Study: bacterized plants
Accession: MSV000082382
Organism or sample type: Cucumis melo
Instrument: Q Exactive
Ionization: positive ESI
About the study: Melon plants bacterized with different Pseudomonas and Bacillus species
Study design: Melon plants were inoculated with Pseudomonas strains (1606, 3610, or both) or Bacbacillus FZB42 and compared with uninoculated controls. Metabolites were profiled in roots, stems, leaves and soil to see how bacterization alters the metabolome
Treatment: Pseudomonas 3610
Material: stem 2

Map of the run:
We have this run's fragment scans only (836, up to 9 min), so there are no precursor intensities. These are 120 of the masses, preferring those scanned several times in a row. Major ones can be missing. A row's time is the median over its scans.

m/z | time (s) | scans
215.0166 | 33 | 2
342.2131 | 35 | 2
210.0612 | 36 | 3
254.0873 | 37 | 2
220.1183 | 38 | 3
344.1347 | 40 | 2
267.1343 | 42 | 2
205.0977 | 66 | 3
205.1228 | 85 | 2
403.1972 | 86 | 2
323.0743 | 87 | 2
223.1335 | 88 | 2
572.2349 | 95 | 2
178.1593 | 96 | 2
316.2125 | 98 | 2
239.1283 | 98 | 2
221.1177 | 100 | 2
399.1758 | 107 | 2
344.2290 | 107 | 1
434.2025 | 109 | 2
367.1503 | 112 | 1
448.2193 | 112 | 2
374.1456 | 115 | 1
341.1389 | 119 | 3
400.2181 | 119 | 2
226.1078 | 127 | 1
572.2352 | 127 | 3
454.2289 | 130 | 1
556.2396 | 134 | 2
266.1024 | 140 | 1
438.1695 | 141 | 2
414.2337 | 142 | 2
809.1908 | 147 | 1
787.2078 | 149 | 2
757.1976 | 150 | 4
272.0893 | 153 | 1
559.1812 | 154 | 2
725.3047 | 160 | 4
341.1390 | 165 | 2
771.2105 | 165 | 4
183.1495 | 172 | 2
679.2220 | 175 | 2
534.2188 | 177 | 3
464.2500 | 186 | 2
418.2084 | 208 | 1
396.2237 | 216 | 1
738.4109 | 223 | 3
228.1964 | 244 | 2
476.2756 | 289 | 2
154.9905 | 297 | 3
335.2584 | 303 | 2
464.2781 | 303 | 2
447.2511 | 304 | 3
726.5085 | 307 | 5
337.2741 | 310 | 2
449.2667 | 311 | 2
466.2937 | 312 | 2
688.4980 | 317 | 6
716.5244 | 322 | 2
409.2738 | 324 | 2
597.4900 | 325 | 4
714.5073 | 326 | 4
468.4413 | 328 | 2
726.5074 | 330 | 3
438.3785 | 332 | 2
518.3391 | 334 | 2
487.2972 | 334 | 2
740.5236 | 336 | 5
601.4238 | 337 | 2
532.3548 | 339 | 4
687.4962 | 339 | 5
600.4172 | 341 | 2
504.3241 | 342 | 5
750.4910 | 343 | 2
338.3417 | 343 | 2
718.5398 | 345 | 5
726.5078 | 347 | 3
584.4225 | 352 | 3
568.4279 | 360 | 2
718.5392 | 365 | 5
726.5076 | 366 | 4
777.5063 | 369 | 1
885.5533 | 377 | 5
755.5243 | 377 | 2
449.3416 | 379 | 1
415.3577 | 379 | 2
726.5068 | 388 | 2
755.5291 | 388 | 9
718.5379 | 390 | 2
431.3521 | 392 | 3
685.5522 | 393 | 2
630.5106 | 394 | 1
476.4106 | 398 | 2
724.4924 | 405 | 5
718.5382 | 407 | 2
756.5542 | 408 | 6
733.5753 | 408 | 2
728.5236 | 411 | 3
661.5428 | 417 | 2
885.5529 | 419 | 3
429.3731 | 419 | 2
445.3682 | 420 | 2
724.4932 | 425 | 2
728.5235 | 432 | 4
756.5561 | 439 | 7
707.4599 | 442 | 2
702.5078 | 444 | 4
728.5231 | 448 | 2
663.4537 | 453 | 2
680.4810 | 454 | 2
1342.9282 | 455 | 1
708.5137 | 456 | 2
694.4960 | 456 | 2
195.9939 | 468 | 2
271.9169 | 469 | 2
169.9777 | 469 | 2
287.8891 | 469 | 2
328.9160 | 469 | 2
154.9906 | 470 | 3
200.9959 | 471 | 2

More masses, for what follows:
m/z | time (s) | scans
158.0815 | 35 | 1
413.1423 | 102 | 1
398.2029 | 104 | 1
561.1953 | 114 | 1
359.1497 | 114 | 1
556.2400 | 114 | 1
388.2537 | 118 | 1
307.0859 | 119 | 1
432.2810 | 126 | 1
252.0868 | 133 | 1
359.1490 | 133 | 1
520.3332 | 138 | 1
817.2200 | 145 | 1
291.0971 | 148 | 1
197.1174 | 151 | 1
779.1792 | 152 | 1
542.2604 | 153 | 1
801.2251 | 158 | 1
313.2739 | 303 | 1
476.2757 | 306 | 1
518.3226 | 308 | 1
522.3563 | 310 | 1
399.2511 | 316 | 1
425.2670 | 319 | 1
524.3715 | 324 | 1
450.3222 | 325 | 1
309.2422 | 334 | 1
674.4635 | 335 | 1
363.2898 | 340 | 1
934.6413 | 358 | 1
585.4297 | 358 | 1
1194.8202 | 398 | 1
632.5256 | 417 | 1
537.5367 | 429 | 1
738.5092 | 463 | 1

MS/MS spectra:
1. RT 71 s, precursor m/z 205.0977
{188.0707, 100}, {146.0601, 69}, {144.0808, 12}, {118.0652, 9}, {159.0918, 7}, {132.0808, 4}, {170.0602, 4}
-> Neutral formula C11H12N2O2 ([M+H]+); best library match Tryptophan, SMILES NC(Cc1c[nH]c2ccccc12)C(=O)O. The isomer O=C(O)CNCc1c[nH]c2ccccc12 fits about as well.
Assigned peaks: m/z 188.0707 C11H10NO2+ loss of NH3; m/z 170.0602 C11H8NO+ loss of H2O + NH3; m/z 159.0918 C10H11N2+ loss of CH2O2; m/z 146.0601 C9H8NO+ loss of C2H5NO; m/z 144.0808 C10H10N+ loss of CH3NO2; m/z 132.0808 C9H10N+ loss of C2H3NO2; m/z 118.0652 C8H8N+ loss of C3H5NO2

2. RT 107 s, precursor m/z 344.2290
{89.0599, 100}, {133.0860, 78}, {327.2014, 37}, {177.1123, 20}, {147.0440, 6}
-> heptaethylene glycol, OCCOCCOCCOCCOCCOCCOCCO; C14H30O8, [M+NH4]+. No standard was run. Likely class: Organooxygen compounds.
Ranked candidates for C14H30O8 [M+NH4]+: 0.96 heptaethylene glycol, OCCOCCOCCOCCOCCOCCOCCO; 0.04 something else
Assigned peaks: m/z 327.2014 C14H31O8+ loss of NH3; m/z 177.1123 C8H17O4+; m/z 147.0440 C9H7O2+; m/z 133.0860 C6H13O3+; m/z 89.0599 C4H9O2+

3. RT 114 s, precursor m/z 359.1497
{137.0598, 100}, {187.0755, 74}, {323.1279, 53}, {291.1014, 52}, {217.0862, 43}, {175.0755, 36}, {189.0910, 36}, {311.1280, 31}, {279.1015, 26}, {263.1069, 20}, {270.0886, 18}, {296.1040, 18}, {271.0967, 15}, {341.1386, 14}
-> Putatively pinoresinol (C20H22O6, [M+H]+): COc1cc(C2OCC3C(c4ccc(O)c(OC)c4)OCC23)ccc1O.
Assigned peaks: m/z 341.1386 C20H21O5+ loss of H2O; m/z 323.1279 C20H19O4+ loss of 2 H2O; m/z 311.1280 C19H19O4+ loss of CH4O2; m/z 296.1040 C18H16O4+•; m/z 291.1014 C19H15O3+; m/z 279.1015 C18H15O3+; m/z 271.0967 C16H15O4+ loss of C4H8O2; m/z 270.0886 C16H14O4+•; m/z 263.1069 C18H15O2+; m/z 217.0862 C13H13O3+ loss of C7H10O3; m/z 189.0910 C12H13O2+ loss of C8H10O4; m/z 187.0755 C12H11O2+ loss of C8H12O4; m/z 175.0755 C11H11O2+ loss of C9H12O4; m/z 137.0598 C8H9O2+

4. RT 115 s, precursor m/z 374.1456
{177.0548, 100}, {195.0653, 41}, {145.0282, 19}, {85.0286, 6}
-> Tentatively COc1cc(C=CC(=O)O)ccc1OC1OC(CO)C(O)C(O)C1O or a related isomer (C16H20O9, [M+NH4]+). Likely class: Organooxygen compounds.
Assigned peaks: m/z 195.0653 C10H11O4+ loss of C6H13NO5; m/z 177.0548 C10H9O3+ loss of C6H15NO6; m/z 145.0282 C9H5O2+; m/z 85.0286 C4H5O2+

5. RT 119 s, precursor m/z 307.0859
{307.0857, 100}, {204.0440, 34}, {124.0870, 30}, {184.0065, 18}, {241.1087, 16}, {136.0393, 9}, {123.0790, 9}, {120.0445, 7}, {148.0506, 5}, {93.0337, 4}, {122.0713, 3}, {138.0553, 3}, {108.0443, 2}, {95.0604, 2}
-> Likely Cc1cc(C)nc(NS(=O)(=O)c2ccc(NC=O)cc2)n1 (C13H14N4O3S, [M+H]+). Likely class: Benzene and substituted derivatives.
Ranked candidates for C13H14N4O3S [M+H]+: 0.73 Cc1cc(C)nc(NS(=O)(=O)c2ccc(NC=O)cc2)n1; 0.27 something else
Assigned peaks: m/z 307.0857 C13H15N4O3S+ precursor; m/z 241.1087 C13H13N4O+ loss of H2O2S; m/z 204.0440 C6H10N3O3S+ loss of C7H5N; m/z 184.0065 C7H6NO3S+ loss of C6H9N3; m/z 148.0506 C7H6N3O+ loss of C6H9NO2S; m/z 138.0553 C7H8NO2+ loss of C6H7N3OS; m/z 136.0393 C7H6NO2+ loss of C6H9N3OS; m/z 124.0870 C6H10N3+ loss of C7H5NO3S; m/z 123.0790 C6H9N3+•; m/z 122.0713 C6H8N3+ loss of C7H7NO3S; m/z 120.0445 C7H6NO+ loss of C6H9N3O2S; m/z 108.0443 C6H6NO+ loss of C7H9N3O2S; m/z 95.0604 C5H7N2+; m/z 93.0337 C6H5O+

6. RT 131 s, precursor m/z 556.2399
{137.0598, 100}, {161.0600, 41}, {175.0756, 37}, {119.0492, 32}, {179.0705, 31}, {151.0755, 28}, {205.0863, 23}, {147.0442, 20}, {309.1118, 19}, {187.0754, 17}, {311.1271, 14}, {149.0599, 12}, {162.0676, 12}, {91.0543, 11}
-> Tentatively COc1cc(C(OC2OC(CO)C(O)C(O)C2O)C(CO)Oc2ccc(C=CCO)cc2OC)ccc1O or a related isomer (C26H34O12, [M+NH4]+).
Assigned peaks: m/z 205.0863 C12H13O3+; m/z 187.0754 C12H11O2+; m/z 179.0705 C10H11O3+; m/z 175.0756 C11H11O2+; m/z 162.0676 C10H10O2+•; m/z 161.0600 C10H9O2+; m/z 151.0755 C9H11O2+; m/z 149.0599 C9H9O2+; m/z 147.0442 C9H7O2+; m/z 137.0598 C8H9O2+; m/z 119.0492 C8H7O+; m/z 91.0543 C7H7+

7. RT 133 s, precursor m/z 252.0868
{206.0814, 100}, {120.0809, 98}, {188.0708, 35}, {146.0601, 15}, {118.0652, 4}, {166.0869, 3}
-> Likely n-carboxyacetyl-d-phenylalanine, O=C(O)CC(=O)NC(Cc1ccccc1)C(=O)O (C12H13NO5, [M+H]+).
Ranked candidates for C12H13NO5 [M+H]+: 0.75 n-carboxyacetyl-d-phenylalanine, O=C(O)CC(=O)NC(Cc1ccccc1)C(=O)O; 0.25 something else
Assigned peaks: m/z 206.0814 C11H12NO3+ loss of CH2O2; m/z 188.0708 C11H10NO2+ loss of CH2O2 + H2O; m/z 146.0601 C9H8NO+ loss of C3H6O4; m/z 120.0809 C8H10N+ phenylalanine immonium; m/z 118.0652 C8H8N+ loss of C4H6O5

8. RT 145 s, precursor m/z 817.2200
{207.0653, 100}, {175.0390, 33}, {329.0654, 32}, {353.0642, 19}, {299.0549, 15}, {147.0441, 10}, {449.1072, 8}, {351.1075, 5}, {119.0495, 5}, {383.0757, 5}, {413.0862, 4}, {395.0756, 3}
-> Tentatively 7-O-(6-sinapoylglucosyl)isoorientin, COc1cc(C=CC(=O)OCC2OC(Oc3cc4oc(-c5ccc(O)c(O)c5)cc(=O)c4c(O)c3C3OC(CO)C(O)C(O)C3O)C(O)C(O)C2O)cc(OC)c1O or a related isomer (C38H40O20, [M+H]+). Likely class: Flavonoids.
Ranked candidates for C38H40O20 [M+H]+: 0.27 7-O-(6-sinapoylglucosyl)isoorientin, COc1cc(C=CC(=O)OCC2OC(Oc3cc4oc(-c5ccc(O)c(O)c5)cc(=O)c4c(O)c3C3OC(CO)C(O)C(O)C3O)C(O)C(O)C2O)cc(OC)c1O; 0.73 something else
Assigned peaks: m/z 449.1072 C21H21O11+; m/z 413.0862 C21H17O9+; m/z 383.0757 C20H15O8+; m/z 351.1075 C17H19O8+; m/z 329.0654 C17H13O7+; m/z 299.0549 C16H11O6+; m/z 207.0653 C11H11O4+; m/z 175.0390 C10H7O3+; m/z 147.0441 C9H7O2+; m/z 119.0495 C8H7O+

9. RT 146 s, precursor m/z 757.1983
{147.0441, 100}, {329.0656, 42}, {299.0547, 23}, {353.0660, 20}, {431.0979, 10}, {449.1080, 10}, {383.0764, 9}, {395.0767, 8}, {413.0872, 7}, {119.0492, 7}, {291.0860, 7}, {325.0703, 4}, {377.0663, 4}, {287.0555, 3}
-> Level 3: C36H36O18 | [M+H]+ | Isoorientin-2''-O-(6'''-(E)-P-coumaroyl)-glucoside or isomer | O=C(C=Cc1ccc(O)cc1)OCC1OC(OC2C(c3c(O)cc4oc(-c5ccc(O)c(O)c5)cc(=O)c4c3O)OC(CO)C(O)C2O)C(O)C(O)C1O. (Flavonoids).
Assigned peaks: m/z 449.1080 C21H21O11+; m/z 413.0872 C21H17O9+; m/z 383.0764 C20H15O8+; m/z 377.0663 C21H13O7+; m/z 353.0660 C19H13O7+; m/z 329.0656 C17H13O7+; m/z 299.0547 C16H11O6+; m/z 291.0860 C15H15O6+; m/z 287.0555 C15H11O6+; m/z 147.0441 C9H7O2+

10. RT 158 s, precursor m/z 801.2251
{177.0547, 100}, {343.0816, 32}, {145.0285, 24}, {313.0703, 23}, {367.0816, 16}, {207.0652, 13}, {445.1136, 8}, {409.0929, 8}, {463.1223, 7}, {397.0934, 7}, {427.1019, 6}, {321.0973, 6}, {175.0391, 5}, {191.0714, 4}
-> Tentatively 6'''-O-Sinapoylsaponarin, COc1cc(C=CC(=O)OCC2OC(Oc3cc4oc(-c5ccc(O)cc5)cc(=O)c4c(O)c3C3OC(CO)C(O)C(O)C3O)C(O)C(O)C2O)cc(OC)c1O or a related isomer (C38H40O19, [M+H]+).
Ranked candidates for C38H40O19 [M+H]+: 0.13 6'''-O-Sinapoylsaponarin, COc1cc(C=CC(=O)OCC2OC(Oc3cc4oc(-c5ccc(O)cc5)cc(=O)c4c(O)c3C3OC(CO)C(O)C(O)C3O)C(O)C(O)C2O)cc(OC)c1O; 0.09 2''-O-(6-sinapoylglucosyl)isovitexin, COc1cc(C=CC(=O)OCC2OC(OC3C(c4c(O)cc5oc(-c6ccc(O)cc6)cc(=O)c5c4O)OC(CO)C(O)C3O)C(O)C(O)C2O)cc(OC)c1O; 0.78 something else
Assigned peaks: m/z 463.1223 C22H23O11+; m/z 445.1136 C22H21O10+; m/z 427.1019 C22H19O9+; m/z 409.0929 C22H17O8+; m/z 397.0934 C21H17O8+; m/z 367.0816 C20H15O7+; m/z 343.0816 C18H15O7+; m/z 321.0973 C16H17O7+; m/z 313.0703 C17H13O6+; m/z 207.0652 C11H11O4+; m/z 191.0714 C11H11O3+; m/z 177.0547 C10H9O3+; m/z 175.0391 C10H7O3+; m/z 145.0285 C9H5O2+

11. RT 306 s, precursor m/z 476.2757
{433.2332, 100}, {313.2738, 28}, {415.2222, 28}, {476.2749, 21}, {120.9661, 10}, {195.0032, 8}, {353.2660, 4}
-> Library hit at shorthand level: LPE 16:0 | C21H44NO7P | [M+Na]+.
Assigned peaks: m/z 476.2749 C21H44NNaO7P+ precursor; m/z 433.2332 C19H39NaO7P+ loss of C2H5N; m/z 415.2222 C19H37NaO6P+ loss of C2H7NO; m/z 353.2660 C19H38NaO4+ loss of C2H6NO3P; m/z 313.2738 C19H37O3+ loss of C2H7NNaO4P; m/z 195.0032 C3H9NaO6P+

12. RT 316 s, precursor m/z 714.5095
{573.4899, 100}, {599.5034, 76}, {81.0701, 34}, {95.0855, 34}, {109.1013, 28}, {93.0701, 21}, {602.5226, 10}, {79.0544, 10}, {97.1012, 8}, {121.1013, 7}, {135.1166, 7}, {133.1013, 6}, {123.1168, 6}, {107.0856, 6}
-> PE 34:3, C39H72NO8P, [M+H]+; phosphatidylethanolamine by its class-specific fragments. Only the total of carbons and double bonds is known.
Assigned peaks: m/z 573.4899 C37H65O4+ loss of C2H8NO4P; m/z 135.1166 C10H15+; m/z 133.1013 C10H13+; m/z 123.1168 C9H15+; m/z 121.1013 C9H13+; m/z 109.1013 C8H13+; m/z 107.0856 C8H11+; m/z 97.1012 C7H13+; m/z 95.0855 C7H11+; m/z 93.0701 C7H9+; m/z 81.0701 C6H9+; m/z 79.0544 C6H7+

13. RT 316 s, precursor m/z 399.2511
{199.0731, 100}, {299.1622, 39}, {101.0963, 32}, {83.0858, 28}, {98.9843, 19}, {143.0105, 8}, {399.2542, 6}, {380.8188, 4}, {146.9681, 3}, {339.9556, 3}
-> Tri(butoxyethyl)phosphate, C18H39O7P, [M+H]+, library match (level 2). SMILES CCCCOCCOP(=O)(OCCOCCCC)OCCOCCCC. Compound class: Organic phosphoric acids and derivatives.
Assigned peaks: m/z 399.2542 C18H40O7P+ precursor; m/z 299.1622 C12H28O6P+ loss of C6H12O; m/z 199.0731 C6H16O5P+; m/z 143.0105 C2H8O5P+; m/z 101.0963 C6H13O+; m/z 98.9843 H4O4P+; m/z 83.0858 C6H11+

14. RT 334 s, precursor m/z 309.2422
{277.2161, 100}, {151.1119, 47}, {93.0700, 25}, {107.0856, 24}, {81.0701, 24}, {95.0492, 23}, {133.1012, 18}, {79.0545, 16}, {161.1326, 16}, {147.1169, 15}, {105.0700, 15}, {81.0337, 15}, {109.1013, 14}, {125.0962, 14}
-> Probably FA 18:3;O methyl ester, C19H32O3, as [M+H]+.
Assigned peaks: m/z 277.2161 C18H29O2+ loss of CH4O; m/z 161.1326 C12H17+ loss of C7H16O3; m/z 151.1119 C10H15O+ loss of C9H18O2; m/z 147.1169 C11H15+ loss of C8H18O3; m/z 133.1012 C10H13+ loss of C9H20O3; m/z 125.0962 C8H13O+ loss of C11H20O2; m/z 109.1013 C8H13+; m/z 107.0856 C8H11+; m/z 105.0700 C8H9+; m/z 95.0492 C6H7O+; m/z 93.0700 C7H9+; m/z 81.0701 C6H9+; m/z 81.0337 C5H5O+; m/z 79.0545 C6H7+

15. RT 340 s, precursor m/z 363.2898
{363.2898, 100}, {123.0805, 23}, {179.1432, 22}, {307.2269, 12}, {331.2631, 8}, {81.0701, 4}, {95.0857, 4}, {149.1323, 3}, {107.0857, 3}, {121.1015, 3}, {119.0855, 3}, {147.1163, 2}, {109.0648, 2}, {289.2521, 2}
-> Tentatively methyl 11-(3,4-dimethyl-5-pentylfuran-2-yl)undec-10-enoate, CCCCCc1oc(C=CCCCCCCCCC(=O)OC)c(C)c1C or a related isomer (C23H38O3, [M+H]+). Likely class: Fatty Acyls.
Assigned peaks: m/z 363.2898 C23H39O3+ precursor; m/z 331.2631 C22H35O2+ loss of CH4O; m/z 307.2269 C19H31O3+ loss of C4H8; m/z 289.2521 C20H33O+ loss of C3H6O2; m/z 179.1432 C12H19O+ loss of C11H20O2; m/z 149.1323 C11H17+; m/z 147.1163 C11H15+; m/z 123.0805 C8H11O+; m/z 121.1015 C9H13+; m/z 119.0855 C9H11+; m/z 109.0648 C7H9O+; m/z 107.0857 C8H11+; m/z 95.0857 C7H11+; m/z 81.0701 C6H9+

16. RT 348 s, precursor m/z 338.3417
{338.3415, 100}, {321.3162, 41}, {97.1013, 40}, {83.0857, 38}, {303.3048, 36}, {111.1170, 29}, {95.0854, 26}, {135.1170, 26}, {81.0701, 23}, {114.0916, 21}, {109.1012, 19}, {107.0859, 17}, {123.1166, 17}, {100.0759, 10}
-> Lipid FA 22:1 amide (C22H43NO, [M+H]+); chains and positions are not fixed.
Assigned peaks: m/z 338.3415 C22H44NO+ precursor; m/z 321.3162 C22H41O+ loss of NH3; m/z 303.3048 C22H39+ loss of H2O + NH3; m/z 135.1170 C10H15+; m/z 123.1166 C9H15+; m/z 114.0916 C6H12NO+; m/z 111.1170 C8H15+; m/z 109.1012 C8H13+; m/z 107.0859 C8H11+; m/z 100.0759 C5H10NO+; m/z 97.1013 C7H13+; m/z 95.0854 C7H11+; m/z 83.0857 C6H11+; m/z 81.0701 C6H9+

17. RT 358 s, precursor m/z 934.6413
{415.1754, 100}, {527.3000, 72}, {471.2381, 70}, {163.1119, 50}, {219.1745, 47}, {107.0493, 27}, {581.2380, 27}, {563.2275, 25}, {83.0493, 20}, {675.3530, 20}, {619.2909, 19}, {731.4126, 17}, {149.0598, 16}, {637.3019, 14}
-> Likely CC(C)(C)c1cc(CCC(=O)OCC(CO)(COC(=O)CCc2cc(C(C)(C)C)c(O)c(C(C)(C)C)c2)COC(=O)CCc2cc(C(C)(C)C)c(O)c(C(C)(C)C)c2)cc(C(C)(C)C)c1O (C56H84O10, [M+NH4]+).
Ranked candidates for C56H84O10 [M+NH4]+: 0.74 CC(C)(C)c1cc(CCC(=O)OCC(CO)(COC(=O)CCc2cc(C(C)(C)C)c(O)c(C(C)(C)C)c2)COC(=O)CCc2cc(C(C)(C)C)c(O)c(C(C)(C)C)c2)cc(C(C)(C)C)c1O; 0.26 something else
Assigned peaks: m/z 637.3019 C36H45O10+; m/z 581.2380 C32H37O10+; m/z 527.3000 C31H43O7+; m/z 471.2381 C27H35O7+; m/z 415.1754 C23H27O7+; m/z 219.1745 C15H23O+; m/z 163.1119 C11H15O+; m/z 149.0598 C9H9O2+; m/z 107.0493 C7H7O+ hydroxybenzyl; m/z 83.0493 C5H7O+

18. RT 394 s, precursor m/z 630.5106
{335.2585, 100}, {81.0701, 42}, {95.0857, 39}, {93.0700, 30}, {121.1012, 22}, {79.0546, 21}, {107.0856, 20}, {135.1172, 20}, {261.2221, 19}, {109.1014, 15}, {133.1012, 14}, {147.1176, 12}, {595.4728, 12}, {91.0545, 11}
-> Lipid: DG 18:3_18:3 (C39H64O5, [M+NH4]+). Double-bond positions are not determined.
Assigned peaks: m/z 595.4728 C39H63O4+ loss of H2O + NH3; m/z 335.2585 C21H35O3+; m/z 261.2221 C18H29O+; m/z 147.1176 C11H15+; m/z 135.1172 C10H15+; m/z 133.1012 C10H13+; m/z 121.1012 C9H13+; m/z 109.1014 C8H13+; m/z 107.0856 C8H11+; m/z 95.0857 C7H11+; m/z 93.0700 C7H9+; m/z 91.0545 C7H7+; m/z 81.0701 C6H9+; m/z 79.0546 C6H7+

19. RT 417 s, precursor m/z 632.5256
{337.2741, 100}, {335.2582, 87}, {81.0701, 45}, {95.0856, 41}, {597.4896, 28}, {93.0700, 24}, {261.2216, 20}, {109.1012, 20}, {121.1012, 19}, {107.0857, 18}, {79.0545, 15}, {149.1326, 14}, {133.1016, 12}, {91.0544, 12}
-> diacylglycerol; DG 18:2_18:3; C39H66O5; [M+NH4]+. Chain lengths come from the fragments; sn-positions and double-bond positions are open.
Assigned peaks: m/z 597.4896 C39H65O4+ loss of H2O + NH3; m/z 337.2741 C21H37O3+; m/z 335.2582 C21H35O3+; m/z 261.2216 C18H29O+; m/z 149.1326 C11H17+; m/z 133.1016 C10H13+; m/z 121.1012 C9H13+; m/z 109.1012 C8H13+; m/z 107.0857 C8H11+; m/z 95.0856 C7H11+; m/z 93.0700 C7H9+; m/z 91.0544 C7H7+; m/z 81.0701 C6H9+; m/z 79.0545 C6H7+

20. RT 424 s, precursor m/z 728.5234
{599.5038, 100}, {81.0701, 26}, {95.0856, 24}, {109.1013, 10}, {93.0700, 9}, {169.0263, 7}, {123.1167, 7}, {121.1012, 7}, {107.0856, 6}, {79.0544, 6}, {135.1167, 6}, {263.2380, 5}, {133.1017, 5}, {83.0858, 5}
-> Likely CCCCCC=CCC=CCCCCCCCC(=O)OCC(COP(=O)(O)OC)OC(=O)CCCCCCCC=CCC=CCCCCC or a close isomer (C40H71O8P, [M+NH4]+). Likely class: Glycerophospholipids.
Assigned peaks: m/z 599.5038 C39H67O4+; m/z 263.2380 C18H31O+; m/z 169.0263 C4H10O5P+; m/z 135.1167 C10H15+; m/z 133.1017 C10H13+; m/z 123.1167 C9H15+; m/z 121.1012 C9H13+; m/z 109.1013 C8H13+; m/z 107.0856 C8H11+; m/z 95.0856 C7H11+; m/z 93.0700 C7H9+; m/z 83.0858 C6H11+; m/z 81.0701 C6H9+; m/z 79.0544 C6H7+

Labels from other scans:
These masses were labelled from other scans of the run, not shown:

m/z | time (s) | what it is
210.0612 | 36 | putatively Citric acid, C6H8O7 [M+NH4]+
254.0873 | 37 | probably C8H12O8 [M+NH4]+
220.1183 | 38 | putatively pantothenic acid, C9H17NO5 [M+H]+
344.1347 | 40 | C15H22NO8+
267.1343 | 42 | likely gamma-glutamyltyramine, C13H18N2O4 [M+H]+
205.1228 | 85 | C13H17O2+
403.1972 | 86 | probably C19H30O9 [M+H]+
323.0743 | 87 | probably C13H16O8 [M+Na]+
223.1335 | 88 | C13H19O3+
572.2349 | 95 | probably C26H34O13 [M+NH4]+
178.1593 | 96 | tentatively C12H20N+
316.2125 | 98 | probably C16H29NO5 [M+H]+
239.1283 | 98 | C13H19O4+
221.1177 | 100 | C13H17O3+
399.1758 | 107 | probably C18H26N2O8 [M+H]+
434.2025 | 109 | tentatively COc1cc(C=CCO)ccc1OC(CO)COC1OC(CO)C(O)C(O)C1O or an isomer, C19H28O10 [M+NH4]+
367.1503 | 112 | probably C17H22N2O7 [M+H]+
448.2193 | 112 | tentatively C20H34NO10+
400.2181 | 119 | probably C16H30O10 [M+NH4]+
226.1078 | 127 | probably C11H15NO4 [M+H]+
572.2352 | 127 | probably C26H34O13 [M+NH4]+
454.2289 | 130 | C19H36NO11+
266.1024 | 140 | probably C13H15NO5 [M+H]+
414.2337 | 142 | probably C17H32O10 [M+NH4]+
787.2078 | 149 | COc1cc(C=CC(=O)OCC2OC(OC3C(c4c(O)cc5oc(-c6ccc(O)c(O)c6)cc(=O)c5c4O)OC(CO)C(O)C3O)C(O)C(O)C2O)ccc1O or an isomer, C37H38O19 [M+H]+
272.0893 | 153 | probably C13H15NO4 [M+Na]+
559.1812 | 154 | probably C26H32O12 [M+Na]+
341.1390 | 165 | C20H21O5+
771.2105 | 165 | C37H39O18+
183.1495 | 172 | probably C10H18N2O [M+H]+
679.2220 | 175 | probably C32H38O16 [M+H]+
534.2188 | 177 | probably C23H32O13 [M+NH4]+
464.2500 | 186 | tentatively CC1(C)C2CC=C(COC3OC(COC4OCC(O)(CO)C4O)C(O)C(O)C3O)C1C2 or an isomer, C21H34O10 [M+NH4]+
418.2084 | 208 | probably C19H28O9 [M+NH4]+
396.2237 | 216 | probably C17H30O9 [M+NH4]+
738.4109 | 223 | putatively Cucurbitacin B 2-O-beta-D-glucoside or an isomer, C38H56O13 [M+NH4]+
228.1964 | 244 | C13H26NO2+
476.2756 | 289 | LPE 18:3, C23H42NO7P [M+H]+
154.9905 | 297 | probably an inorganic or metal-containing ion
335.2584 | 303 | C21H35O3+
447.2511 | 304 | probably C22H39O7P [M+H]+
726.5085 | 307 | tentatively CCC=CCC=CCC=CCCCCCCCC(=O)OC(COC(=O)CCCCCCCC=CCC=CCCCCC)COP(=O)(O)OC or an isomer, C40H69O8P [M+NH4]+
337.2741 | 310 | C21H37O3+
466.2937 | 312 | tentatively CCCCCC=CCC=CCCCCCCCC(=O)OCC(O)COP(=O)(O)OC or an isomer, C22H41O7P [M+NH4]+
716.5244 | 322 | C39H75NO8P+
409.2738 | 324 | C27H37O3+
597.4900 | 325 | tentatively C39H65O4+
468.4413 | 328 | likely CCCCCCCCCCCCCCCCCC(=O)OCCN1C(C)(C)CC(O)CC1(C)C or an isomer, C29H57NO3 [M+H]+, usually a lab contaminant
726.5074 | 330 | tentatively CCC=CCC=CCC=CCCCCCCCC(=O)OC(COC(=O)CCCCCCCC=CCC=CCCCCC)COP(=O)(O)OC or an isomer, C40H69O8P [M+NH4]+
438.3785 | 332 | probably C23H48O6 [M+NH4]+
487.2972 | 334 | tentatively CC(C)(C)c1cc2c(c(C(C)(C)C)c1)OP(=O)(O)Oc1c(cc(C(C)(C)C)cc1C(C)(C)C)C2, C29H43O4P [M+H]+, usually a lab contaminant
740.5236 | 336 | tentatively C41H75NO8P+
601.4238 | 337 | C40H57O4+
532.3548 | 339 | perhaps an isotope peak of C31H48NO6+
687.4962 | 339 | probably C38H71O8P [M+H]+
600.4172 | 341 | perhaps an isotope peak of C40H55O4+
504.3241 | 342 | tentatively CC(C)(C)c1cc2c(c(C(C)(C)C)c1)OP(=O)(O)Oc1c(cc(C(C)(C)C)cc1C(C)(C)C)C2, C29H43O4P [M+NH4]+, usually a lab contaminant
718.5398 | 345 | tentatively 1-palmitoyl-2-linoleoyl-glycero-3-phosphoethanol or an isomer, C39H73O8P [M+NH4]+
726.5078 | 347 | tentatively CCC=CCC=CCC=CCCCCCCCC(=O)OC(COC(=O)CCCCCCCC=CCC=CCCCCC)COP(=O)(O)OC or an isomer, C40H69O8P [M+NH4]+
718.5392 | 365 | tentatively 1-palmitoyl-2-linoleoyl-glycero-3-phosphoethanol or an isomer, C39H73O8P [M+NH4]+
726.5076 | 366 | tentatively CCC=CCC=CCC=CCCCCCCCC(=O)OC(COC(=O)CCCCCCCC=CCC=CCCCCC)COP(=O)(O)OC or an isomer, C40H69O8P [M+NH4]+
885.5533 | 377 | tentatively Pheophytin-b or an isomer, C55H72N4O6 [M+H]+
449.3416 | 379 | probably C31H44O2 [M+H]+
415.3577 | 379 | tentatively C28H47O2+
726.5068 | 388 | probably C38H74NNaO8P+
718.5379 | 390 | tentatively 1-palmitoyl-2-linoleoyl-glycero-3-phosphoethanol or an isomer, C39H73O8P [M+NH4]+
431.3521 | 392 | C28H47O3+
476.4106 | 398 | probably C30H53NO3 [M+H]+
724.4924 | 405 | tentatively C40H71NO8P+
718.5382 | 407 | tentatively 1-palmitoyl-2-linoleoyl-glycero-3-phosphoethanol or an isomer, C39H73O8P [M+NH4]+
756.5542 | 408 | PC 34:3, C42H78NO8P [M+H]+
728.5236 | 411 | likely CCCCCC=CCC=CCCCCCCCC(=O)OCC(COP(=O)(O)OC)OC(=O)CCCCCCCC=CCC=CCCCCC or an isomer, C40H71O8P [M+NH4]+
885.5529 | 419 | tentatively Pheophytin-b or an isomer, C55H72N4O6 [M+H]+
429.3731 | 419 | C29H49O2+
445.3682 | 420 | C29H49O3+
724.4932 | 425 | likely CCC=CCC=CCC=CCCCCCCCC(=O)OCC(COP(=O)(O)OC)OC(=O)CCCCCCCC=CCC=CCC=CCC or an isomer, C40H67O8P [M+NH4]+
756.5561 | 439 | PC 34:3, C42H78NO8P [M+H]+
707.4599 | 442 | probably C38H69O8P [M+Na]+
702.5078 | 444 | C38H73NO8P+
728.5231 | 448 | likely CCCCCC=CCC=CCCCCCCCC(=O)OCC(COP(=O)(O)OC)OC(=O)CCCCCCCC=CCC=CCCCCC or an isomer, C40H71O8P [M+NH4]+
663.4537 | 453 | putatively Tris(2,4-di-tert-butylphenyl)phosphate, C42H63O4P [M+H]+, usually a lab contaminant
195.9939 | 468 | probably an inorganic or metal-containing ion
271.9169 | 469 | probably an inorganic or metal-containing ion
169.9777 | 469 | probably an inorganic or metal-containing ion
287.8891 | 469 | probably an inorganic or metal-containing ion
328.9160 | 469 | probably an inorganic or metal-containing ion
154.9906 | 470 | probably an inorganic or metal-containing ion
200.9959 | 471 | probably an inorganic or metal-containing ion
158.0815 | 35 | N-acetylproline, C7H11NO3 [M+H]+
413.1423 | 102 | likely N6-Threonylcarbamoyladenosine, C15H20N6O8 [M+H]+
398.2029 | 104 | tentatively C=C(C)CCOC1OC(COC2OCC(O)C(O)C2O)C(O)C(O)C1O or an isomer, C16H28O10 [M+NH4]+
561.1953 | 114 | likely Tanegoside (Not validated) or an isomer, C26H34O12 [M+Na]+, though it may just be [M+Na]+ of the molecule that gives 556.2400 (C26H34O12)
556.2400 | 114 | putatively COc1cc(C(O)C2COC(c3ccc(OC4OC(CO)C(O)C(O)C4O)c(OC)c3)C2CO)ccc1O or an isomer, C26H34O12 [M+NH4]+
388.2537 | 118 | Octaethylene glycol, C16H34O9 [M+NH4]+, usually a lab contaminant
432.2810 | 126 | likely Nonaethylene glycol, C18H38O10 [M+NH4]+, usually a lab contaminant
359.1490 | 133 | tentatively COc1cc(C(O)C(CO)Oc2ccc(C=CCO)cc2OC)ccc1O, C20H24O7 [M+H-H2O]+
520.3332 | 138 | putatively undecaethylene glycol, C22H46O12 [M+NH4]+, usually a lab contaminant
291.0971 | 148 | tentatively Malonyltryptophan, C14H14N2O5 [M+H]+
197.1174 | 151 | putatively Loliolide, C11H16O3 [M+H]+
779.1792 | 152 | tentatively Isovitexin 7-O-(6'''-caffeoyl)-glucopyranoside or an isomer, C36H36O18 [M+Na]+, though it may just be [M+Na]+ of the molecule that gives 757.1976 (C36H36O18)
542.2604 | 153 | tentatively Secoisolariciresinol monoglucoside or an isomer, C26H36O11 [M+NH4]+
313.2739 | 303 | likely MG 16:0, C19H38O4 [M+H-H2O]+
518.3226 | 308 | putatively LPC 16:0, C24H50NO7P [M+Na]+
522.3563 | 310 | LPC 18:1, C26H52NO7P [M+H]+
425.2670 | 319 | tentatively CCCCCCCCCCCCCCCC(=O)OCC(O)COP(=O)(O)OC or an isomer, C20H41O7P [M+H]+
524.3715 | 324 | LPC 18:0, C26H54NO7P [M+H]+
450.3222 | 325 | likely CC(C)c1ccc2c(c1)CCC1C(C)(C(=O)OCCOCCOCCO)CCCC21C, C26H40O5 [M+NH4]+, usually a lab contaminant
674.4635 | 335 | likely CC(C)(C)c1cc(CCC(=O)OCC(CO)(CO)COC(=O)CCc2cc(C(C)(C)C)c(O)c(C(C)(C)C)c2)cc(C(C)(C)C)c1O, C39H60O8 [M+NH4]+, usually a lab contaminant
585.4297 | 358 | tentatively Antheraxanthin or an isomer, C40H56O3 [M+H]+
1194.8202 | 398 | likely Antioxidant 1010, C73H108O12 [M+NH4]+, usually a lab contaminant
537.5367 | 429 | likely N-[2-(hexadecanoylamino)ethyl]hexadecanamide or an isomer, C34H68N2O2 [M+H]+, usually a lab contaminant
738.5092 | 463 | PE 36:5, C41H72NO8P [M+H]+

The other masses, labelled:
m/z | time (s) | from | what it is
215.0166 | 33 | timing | probably [M+Na]+ of the molecule that gives 210.0612 (putatively Citric acid)
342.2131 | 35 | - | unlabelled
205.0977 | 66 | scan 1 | putatively Tryptophan or an isomer, C11H12N2O2 [M+H]+
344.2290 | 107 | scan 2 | heptaethylene glycol, C14H30O8 [M+NH4]+, usually a lab contaminant
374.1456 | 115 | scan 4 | tentatively COc1cc(C=CC(=O)O)ccc1OC1OC(CO)C(O)C(O)C1O or an isomer, C16H20O9 [M+NH4]+
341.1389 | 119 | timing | probably [M+H-H2O]+ of the molecule that gives 359.1497 (putatively pinoresinol)
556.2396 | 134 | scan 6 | tentatively COc1cc(C(OC2OC(CO)C(O)C(O)C2O)C(CO)Oc2ccc(C=CCO)cc2OC)ccc1O or an isomer, C26H34O12 [M+NH4]+
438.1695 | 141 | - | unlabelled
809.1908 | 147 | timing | probably [M+Na]+ of the molecule that gives 787.2078 (C37H38O19)
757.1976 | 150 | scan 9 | tentatively Isoorientin-2''-O-(6'''-(E)-P-coumaroyl)-glucoside or an isomer, C36H36O18 [M+H]+
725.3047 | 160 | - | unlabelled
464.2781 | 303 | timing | probably [M+NH4]+ of the molecule that gives 447.2511 (C22H39O7P)
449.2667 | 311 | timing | probably [M+H]+ of the molecule that gives 466.2937 (tentatively CCCCCC=CCC=CCCCCCCCC(=O)OCC(O)COP(=O)(O)OC or an isomer)
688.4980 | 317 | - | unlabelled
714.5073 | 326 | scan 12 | PE 34:3, C39H72NO8P [M+H]+
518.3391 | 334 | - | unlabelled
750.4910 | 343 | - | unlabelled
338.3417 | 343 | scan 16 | FA 22:1 amide, C22H43NO [M+H]+, usually a lab contaminant
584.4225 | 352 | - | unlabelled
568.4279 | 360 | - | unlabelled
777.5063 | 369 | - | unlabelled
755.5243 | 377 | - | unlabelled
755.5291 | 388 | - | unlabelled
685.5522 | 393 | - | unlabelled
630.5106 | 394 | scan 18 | DG 18:3_18:3, C39H64O5 [M+NH4]+
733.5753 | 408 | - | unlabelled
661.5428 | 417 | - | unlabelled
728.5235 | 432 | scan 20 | likely CCCCCC=CCC=CCCCCCCCC(=O)OCC(COP(=O)(O)OC)OC(=O)CCCCCCCC=CCC=CCCCCC or an isomer, C40H71O8P [M+NH4]+
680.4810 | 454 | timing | probably [M+NH4]+ of the molecule that gives 663.4537 (putatively Tris(2,4-di-tert-butylphenyl)phosphate), usually a lab contaminant
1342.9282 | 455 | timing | probably [2M+NH4]+ of the molecule that gives 663.4537 (putatively Tris(2,4-di-tert-butylphenyl)phosphate), usually a lab contaminant
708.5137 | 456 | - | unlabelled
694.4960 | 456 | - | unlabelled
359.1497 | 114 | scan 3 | putatively pinoresinol, C20H22O6 [M+H]+
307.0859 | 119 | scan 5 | likely Cc1cc(C)nc(NS(=O)(=O)c2ccc(NC=O)cc2)n1, C13H14N4O3S [M+H]+
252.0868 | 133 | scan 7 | likely n-carboxyacetyl-d-phenylalanine, C12H13NO5 [M+H]+
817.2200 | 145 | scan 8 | tentatively 7-O-(6-sinapoylglucosyl)isoorientin or an isomer, C38H40O20 [M+H]+
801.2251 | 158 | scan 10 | tentatively 6'''-O-Sinapoylsaponarin or an isomer, C38H40O19 [M+H]+
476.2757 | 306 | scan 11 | putatively LPE 16:0, C21H44NO7P [M+Na]+
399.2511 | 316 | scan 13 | putatively Tri(butoxyethyl)phosphate, C18H39O7P [M+H]+, usually a lab contaminant
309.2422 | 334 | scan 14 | likely FA 18:3;O methyl ester, C19H32O3 [M+H]+
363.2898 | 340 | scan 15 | tentatively methyl 11-(3,4-dimethyl-5-pentylfuran-2-yl)undec-10-enoate or an isomer, C23H38O3 [M+H]+
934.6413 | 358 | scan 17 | likely CC(C)(C)c1cc(CCC(=O)OCC(CO)(COC(=O)CCc2cc(C(C)(C)C)c(O)c(C(C)(C)C)c2)COC(=O)CCc2cc(C(C)(C)C)c(O)c(C(C)(C)C)c2)cc(C(C)(C)C)c1O, C56H84O10 [M+NH4]+, usually a lab contaminant
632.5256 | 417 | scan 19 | DG 18:2_18:3, C39H66O5 [M+NH4]+

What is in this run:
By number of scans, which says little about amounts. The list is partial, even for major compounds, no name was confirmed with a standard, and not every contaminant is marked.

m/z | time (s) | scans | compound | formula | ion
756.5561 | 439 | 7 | PC 34:3 | C42H78NO8P | [M+H]+
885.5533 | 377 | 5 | tentatively Pheophytin-b or an isomer | C55H72N4O6 | [M+H]+
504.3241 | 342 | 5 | tentatively CC(C)(C)c1cc2c(c(C(C)(C)C)c1)OP(=O)(O)Oc1c(cc(C(C)(C)C)cc1C(C)(C)C)C2, usually a lab contaminant | C29H43O4P | [M+NH4]+
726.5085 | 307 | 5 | tentatively CCC=CCC=CCC=CCCCCCCCC(=O)OC(COC(=O)CCCCCCCC=CCC=CCCCCC)COP(=O)(O)OC or an isomer | C40H69O8P | [M+NH4]+
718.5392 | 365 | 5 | tentatively 1-palmitoyl-2-linoleoyl-glycero-3-phosphoethanol or an isomer | C39H73O8P | [M+NH4]+
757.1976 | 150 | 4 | tentatively Isoorientin-2''-O-(6'''-(E)-P-coumaroyl)-glucoside or an isomer | C36H36O18 | [M+H]+
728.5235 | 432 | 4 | likely CCCCCC=CCC=CCCCCCCCC(=O)OCC(COP(=O)(O)OC)OC(=O)CCCCCCCC=CCC=CCCCCC or an isomer | C40H71O8P | [M+NH4]+
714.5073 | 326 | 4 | PE 34:3 | C39H72NO8P | [M+H]+
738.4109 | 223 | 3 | putatively Cucurbitacin B 2-O-beta-D-glucoside or an isomer | C38H56O13 | [M+NH4]+
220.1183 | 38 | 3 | putatively pantothenic acid | C9H17NO5 | [M+H]+
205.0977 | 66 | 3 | putatively Tryptophan or an isomer | C11H12N2O2 | [M+H]+
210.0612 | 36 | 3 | putatively Citric acid | C6H8O7 | [M+NH4]+
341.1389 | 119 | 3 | putatively pinoresinol | C20H22O6 | probably [M+H-H2O]+
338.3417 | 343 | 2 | FA 22:1 amide, usually a lab contaminant | C22H43NO | [M+H]+
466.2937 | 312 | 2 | tentatively CCCCCC=CCC=CCCCCCCCC(=O)OCC(O)COP(=O)(O)OC or an isomer | C22H41O7P | [M+NH4]+
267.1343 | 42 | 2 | likely gamma-glutamyltyramine | C13H18N2O4 | [M+H]+
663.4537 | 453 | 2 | putatively Tris(2,4-di-tert-butylphenyl)phosphate, usually a lab contaminant | C42H63O4P | [M+H]+
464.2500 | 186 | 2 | tentatively CC1(C)C2CC=C(COC3OC(COC4OCC(O)(CO)C4O)C(O)C(O)C3O)C1C2 or an isomer | C21H34O10 | [M+NH4]+
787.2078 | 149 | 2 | COc1cc(C=CC(=O)OCC2OC(OC3C(c4c(O)cc5oc(-c6ccc(O)c(O)c6)cc(=O)c5c4O)OC(CO)C(O)C3O)C(O)C(O)C2O)ccc1O or an isomer | C37H38O19 | [M+H]+
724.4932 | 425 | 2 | likely CCC=CCC=CCC=CCCCCCCCC(=O)OCC(COP(=O)(O)OC)OC(=O)CCCCCCCC=CCC=CCC=CCC or an isomer | C40H67O8P | [M+NH4]+
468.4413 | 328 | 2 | likely CCCCCCCCCCCCCCCCCC(=O)OCCN1C(C)(C)CC(O)CC1(C)C or an isomer, usually a lab contaminant | C29H57NO3 | [M+H]+
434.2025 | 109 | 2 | tentatively COc1cc(C=CCO)ccc1OC(CO)COC1OC(CO)C(O)C(O)C1O or an isomer | C19H28O10 | [M+NH4]+
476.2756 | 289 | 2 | LPE 18:3 | C23H42NO7P | [M+H]+
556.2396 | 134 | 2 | tentatively COc1cc(C(OC2OC(CO)C(O)C(O)C2O)C(CO)Oc2ccc(C=CCO)cc2OC)ccc1O or an isomer | C26H34O12 | [M+NH4]+
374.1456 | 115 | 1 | tentatively COc1cc(C=CC(=O)O)ccc1OC1OC(CO)C(O)C(O)C1O or an isomer | C16H20O9 | [M+NH4]+
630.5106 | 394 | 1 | DG 18:3_18:3 | C39H64O5 | [M+NH4]+
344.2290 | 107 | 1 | heptaethylene glycol, usually a lab contaminant | C14H30O8 | [M+NH4]+
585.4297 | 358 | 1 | tentatively Antheraxanthin or an isomer | C40H56O3 | [M+H]+
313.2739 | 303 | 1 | likely MG 16:0 | C19H38O4 | [M+H-H2O]+
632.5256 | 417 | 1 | DG 18:2_18:3 | C39H66O5 | [M+NH4]+
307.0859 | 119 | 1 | likely Cc1cc(C)nc(NS(=O)(=O)c2ccc(NC=O)cc2)n1 | C13H14N4O3S | [M+H]+
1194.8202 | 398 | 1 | likely Antioxidant 1010, usually a lab contaminant | C73H108O12 | [M+NH4]+
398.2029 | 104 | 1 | tentatively C=C(C)CCOC1OC(COC2OCC(O)C(O)C2O)C(O)C(O)C1O or an isomer | C16H28O10 | [M+NH4]+
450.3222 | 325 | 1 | likely CC(C)c1ccc2c(c1)CCC1C(C)(C(=O)OCCOCCOCCO)CCCC21C, usually a lab contaminant | C26H40O5 | [M+NH4]+
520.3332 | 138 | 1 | putatively undecaethylene glycol, usually a lab contaminant | C22H46O12 | [M+NH4]+
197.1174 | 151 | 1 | putatively Loliolide | C11H16O3 | [M+H]+
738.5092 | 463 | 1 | PE 36:5 | C41H72NO8P | [M+H]+
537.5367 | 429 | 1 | likely N-[2-(hexadecanoylamino)ethyl]hexadecanamide or an isomer, usually a lab contaminant | C34H68N2O2 | [M+H]+
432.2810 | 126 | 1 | likely Nonaethylene glycol, usually a lab contaminant | C18H38O10 | [M+NH4]+
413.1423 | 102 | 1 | likely N6-Threonylcarbamoyladenosine | C15H20N6O8 | [M+H]+
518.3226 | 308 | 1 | putatively LPC 16:0 | C24H50NO7P | [M+Na]+
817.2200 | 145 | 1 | tentatively 7-O-(6-sinapoylglucosyl)isoorientin or an isomer | C38H40O20 | [M+H]+
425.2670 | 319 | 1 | tentatively CCCCCCCCCCCCCCCC(=O)OCC(O)COP(=O)(O)OC or an isomer | C20H41O7P | [M+H]+
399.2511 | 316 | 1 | putatively Tri(butoxyethyl)phosphate, usually a lab contaminant | C18H39O7P | [M+H]+
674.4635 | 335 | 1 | likely CC(C)(C)c1cc(CCC(=O)OCC(CO)(CO)COC(=O)CCc2cc(C(C)(C)C)c(O)c(C(C)(C)C)c2)cc(C(C)(C)C)c1O, usually a lab contaminant | C39H60O8 | [M+NH4]+
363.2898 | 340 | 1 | tentatively methyl 11-(3,4-dimethyl-5-pentylfuran-2-yl)undec-10-enoate or an isomer | C23H38O3 | [M+H]+
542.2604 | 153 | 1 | tentatively Secoisolariciresinol monoglucoside or an isomer | C26H36O11 | [M+NH4]+
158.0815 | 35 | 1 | N-acetylproline | C7H11NO3 | [M+H]+
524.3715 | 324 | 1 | LPC 18:0 | C26H54NO7P | [M+H]+
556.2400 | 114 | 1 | putatively COc1cc(C(O)C2COC(c3ccc(OC4OC(CO)C(O)C(O)C4O)c(OC)c3)C2CO)ccc1O or an isomer | C26H34O12 | [M+NH4]+
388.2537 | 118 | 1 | Octaethylene glycol, usually a lab contaminant | C16H34O9 | [M+NH4]+
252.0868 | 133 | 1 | likely n-carboxyacetyl-d-phenylalanine | C12H13NO5 | [M+H]+
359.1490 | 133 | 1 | tentatively COc1cc(C(O)C(CO)Oc2ccc(C=CCO)cc2OC)ccc1O | C20H24O7 | [M+H-H2O]+
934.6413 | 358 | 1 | likely CC(C)(C)c1cc(CCC(=O)OCC(CO)(COC(=O)CCc2cc(C(C)(C)C)c(O)c(C(C)(C)C)c2)COC(=O)CCc2cc(C(C)(C)C)c(O)c(C(C)(C)C)c2)cc(C(C)(C)C)c1O, usually a lab contaminant | C56H84O10 | [M+NH4]+
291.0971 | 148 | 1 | tentatively Malonyltryptophan | C14H14N2O5 | [M+H]+
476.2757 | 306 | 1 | putatively LPE 16:0 | C21H44NO7P | [M+Na]+
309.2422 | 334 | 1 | likely FA 18:3;O methyl ester | C19H32O3 | [M+H]+
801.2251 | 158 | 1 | tentatively 6'''-O-Sinapoylsaponarin or an isomer | C38H40O19 | [M+H]+
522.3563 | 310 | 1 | LPC 18:1 | C26H52NO7P | [M+H]+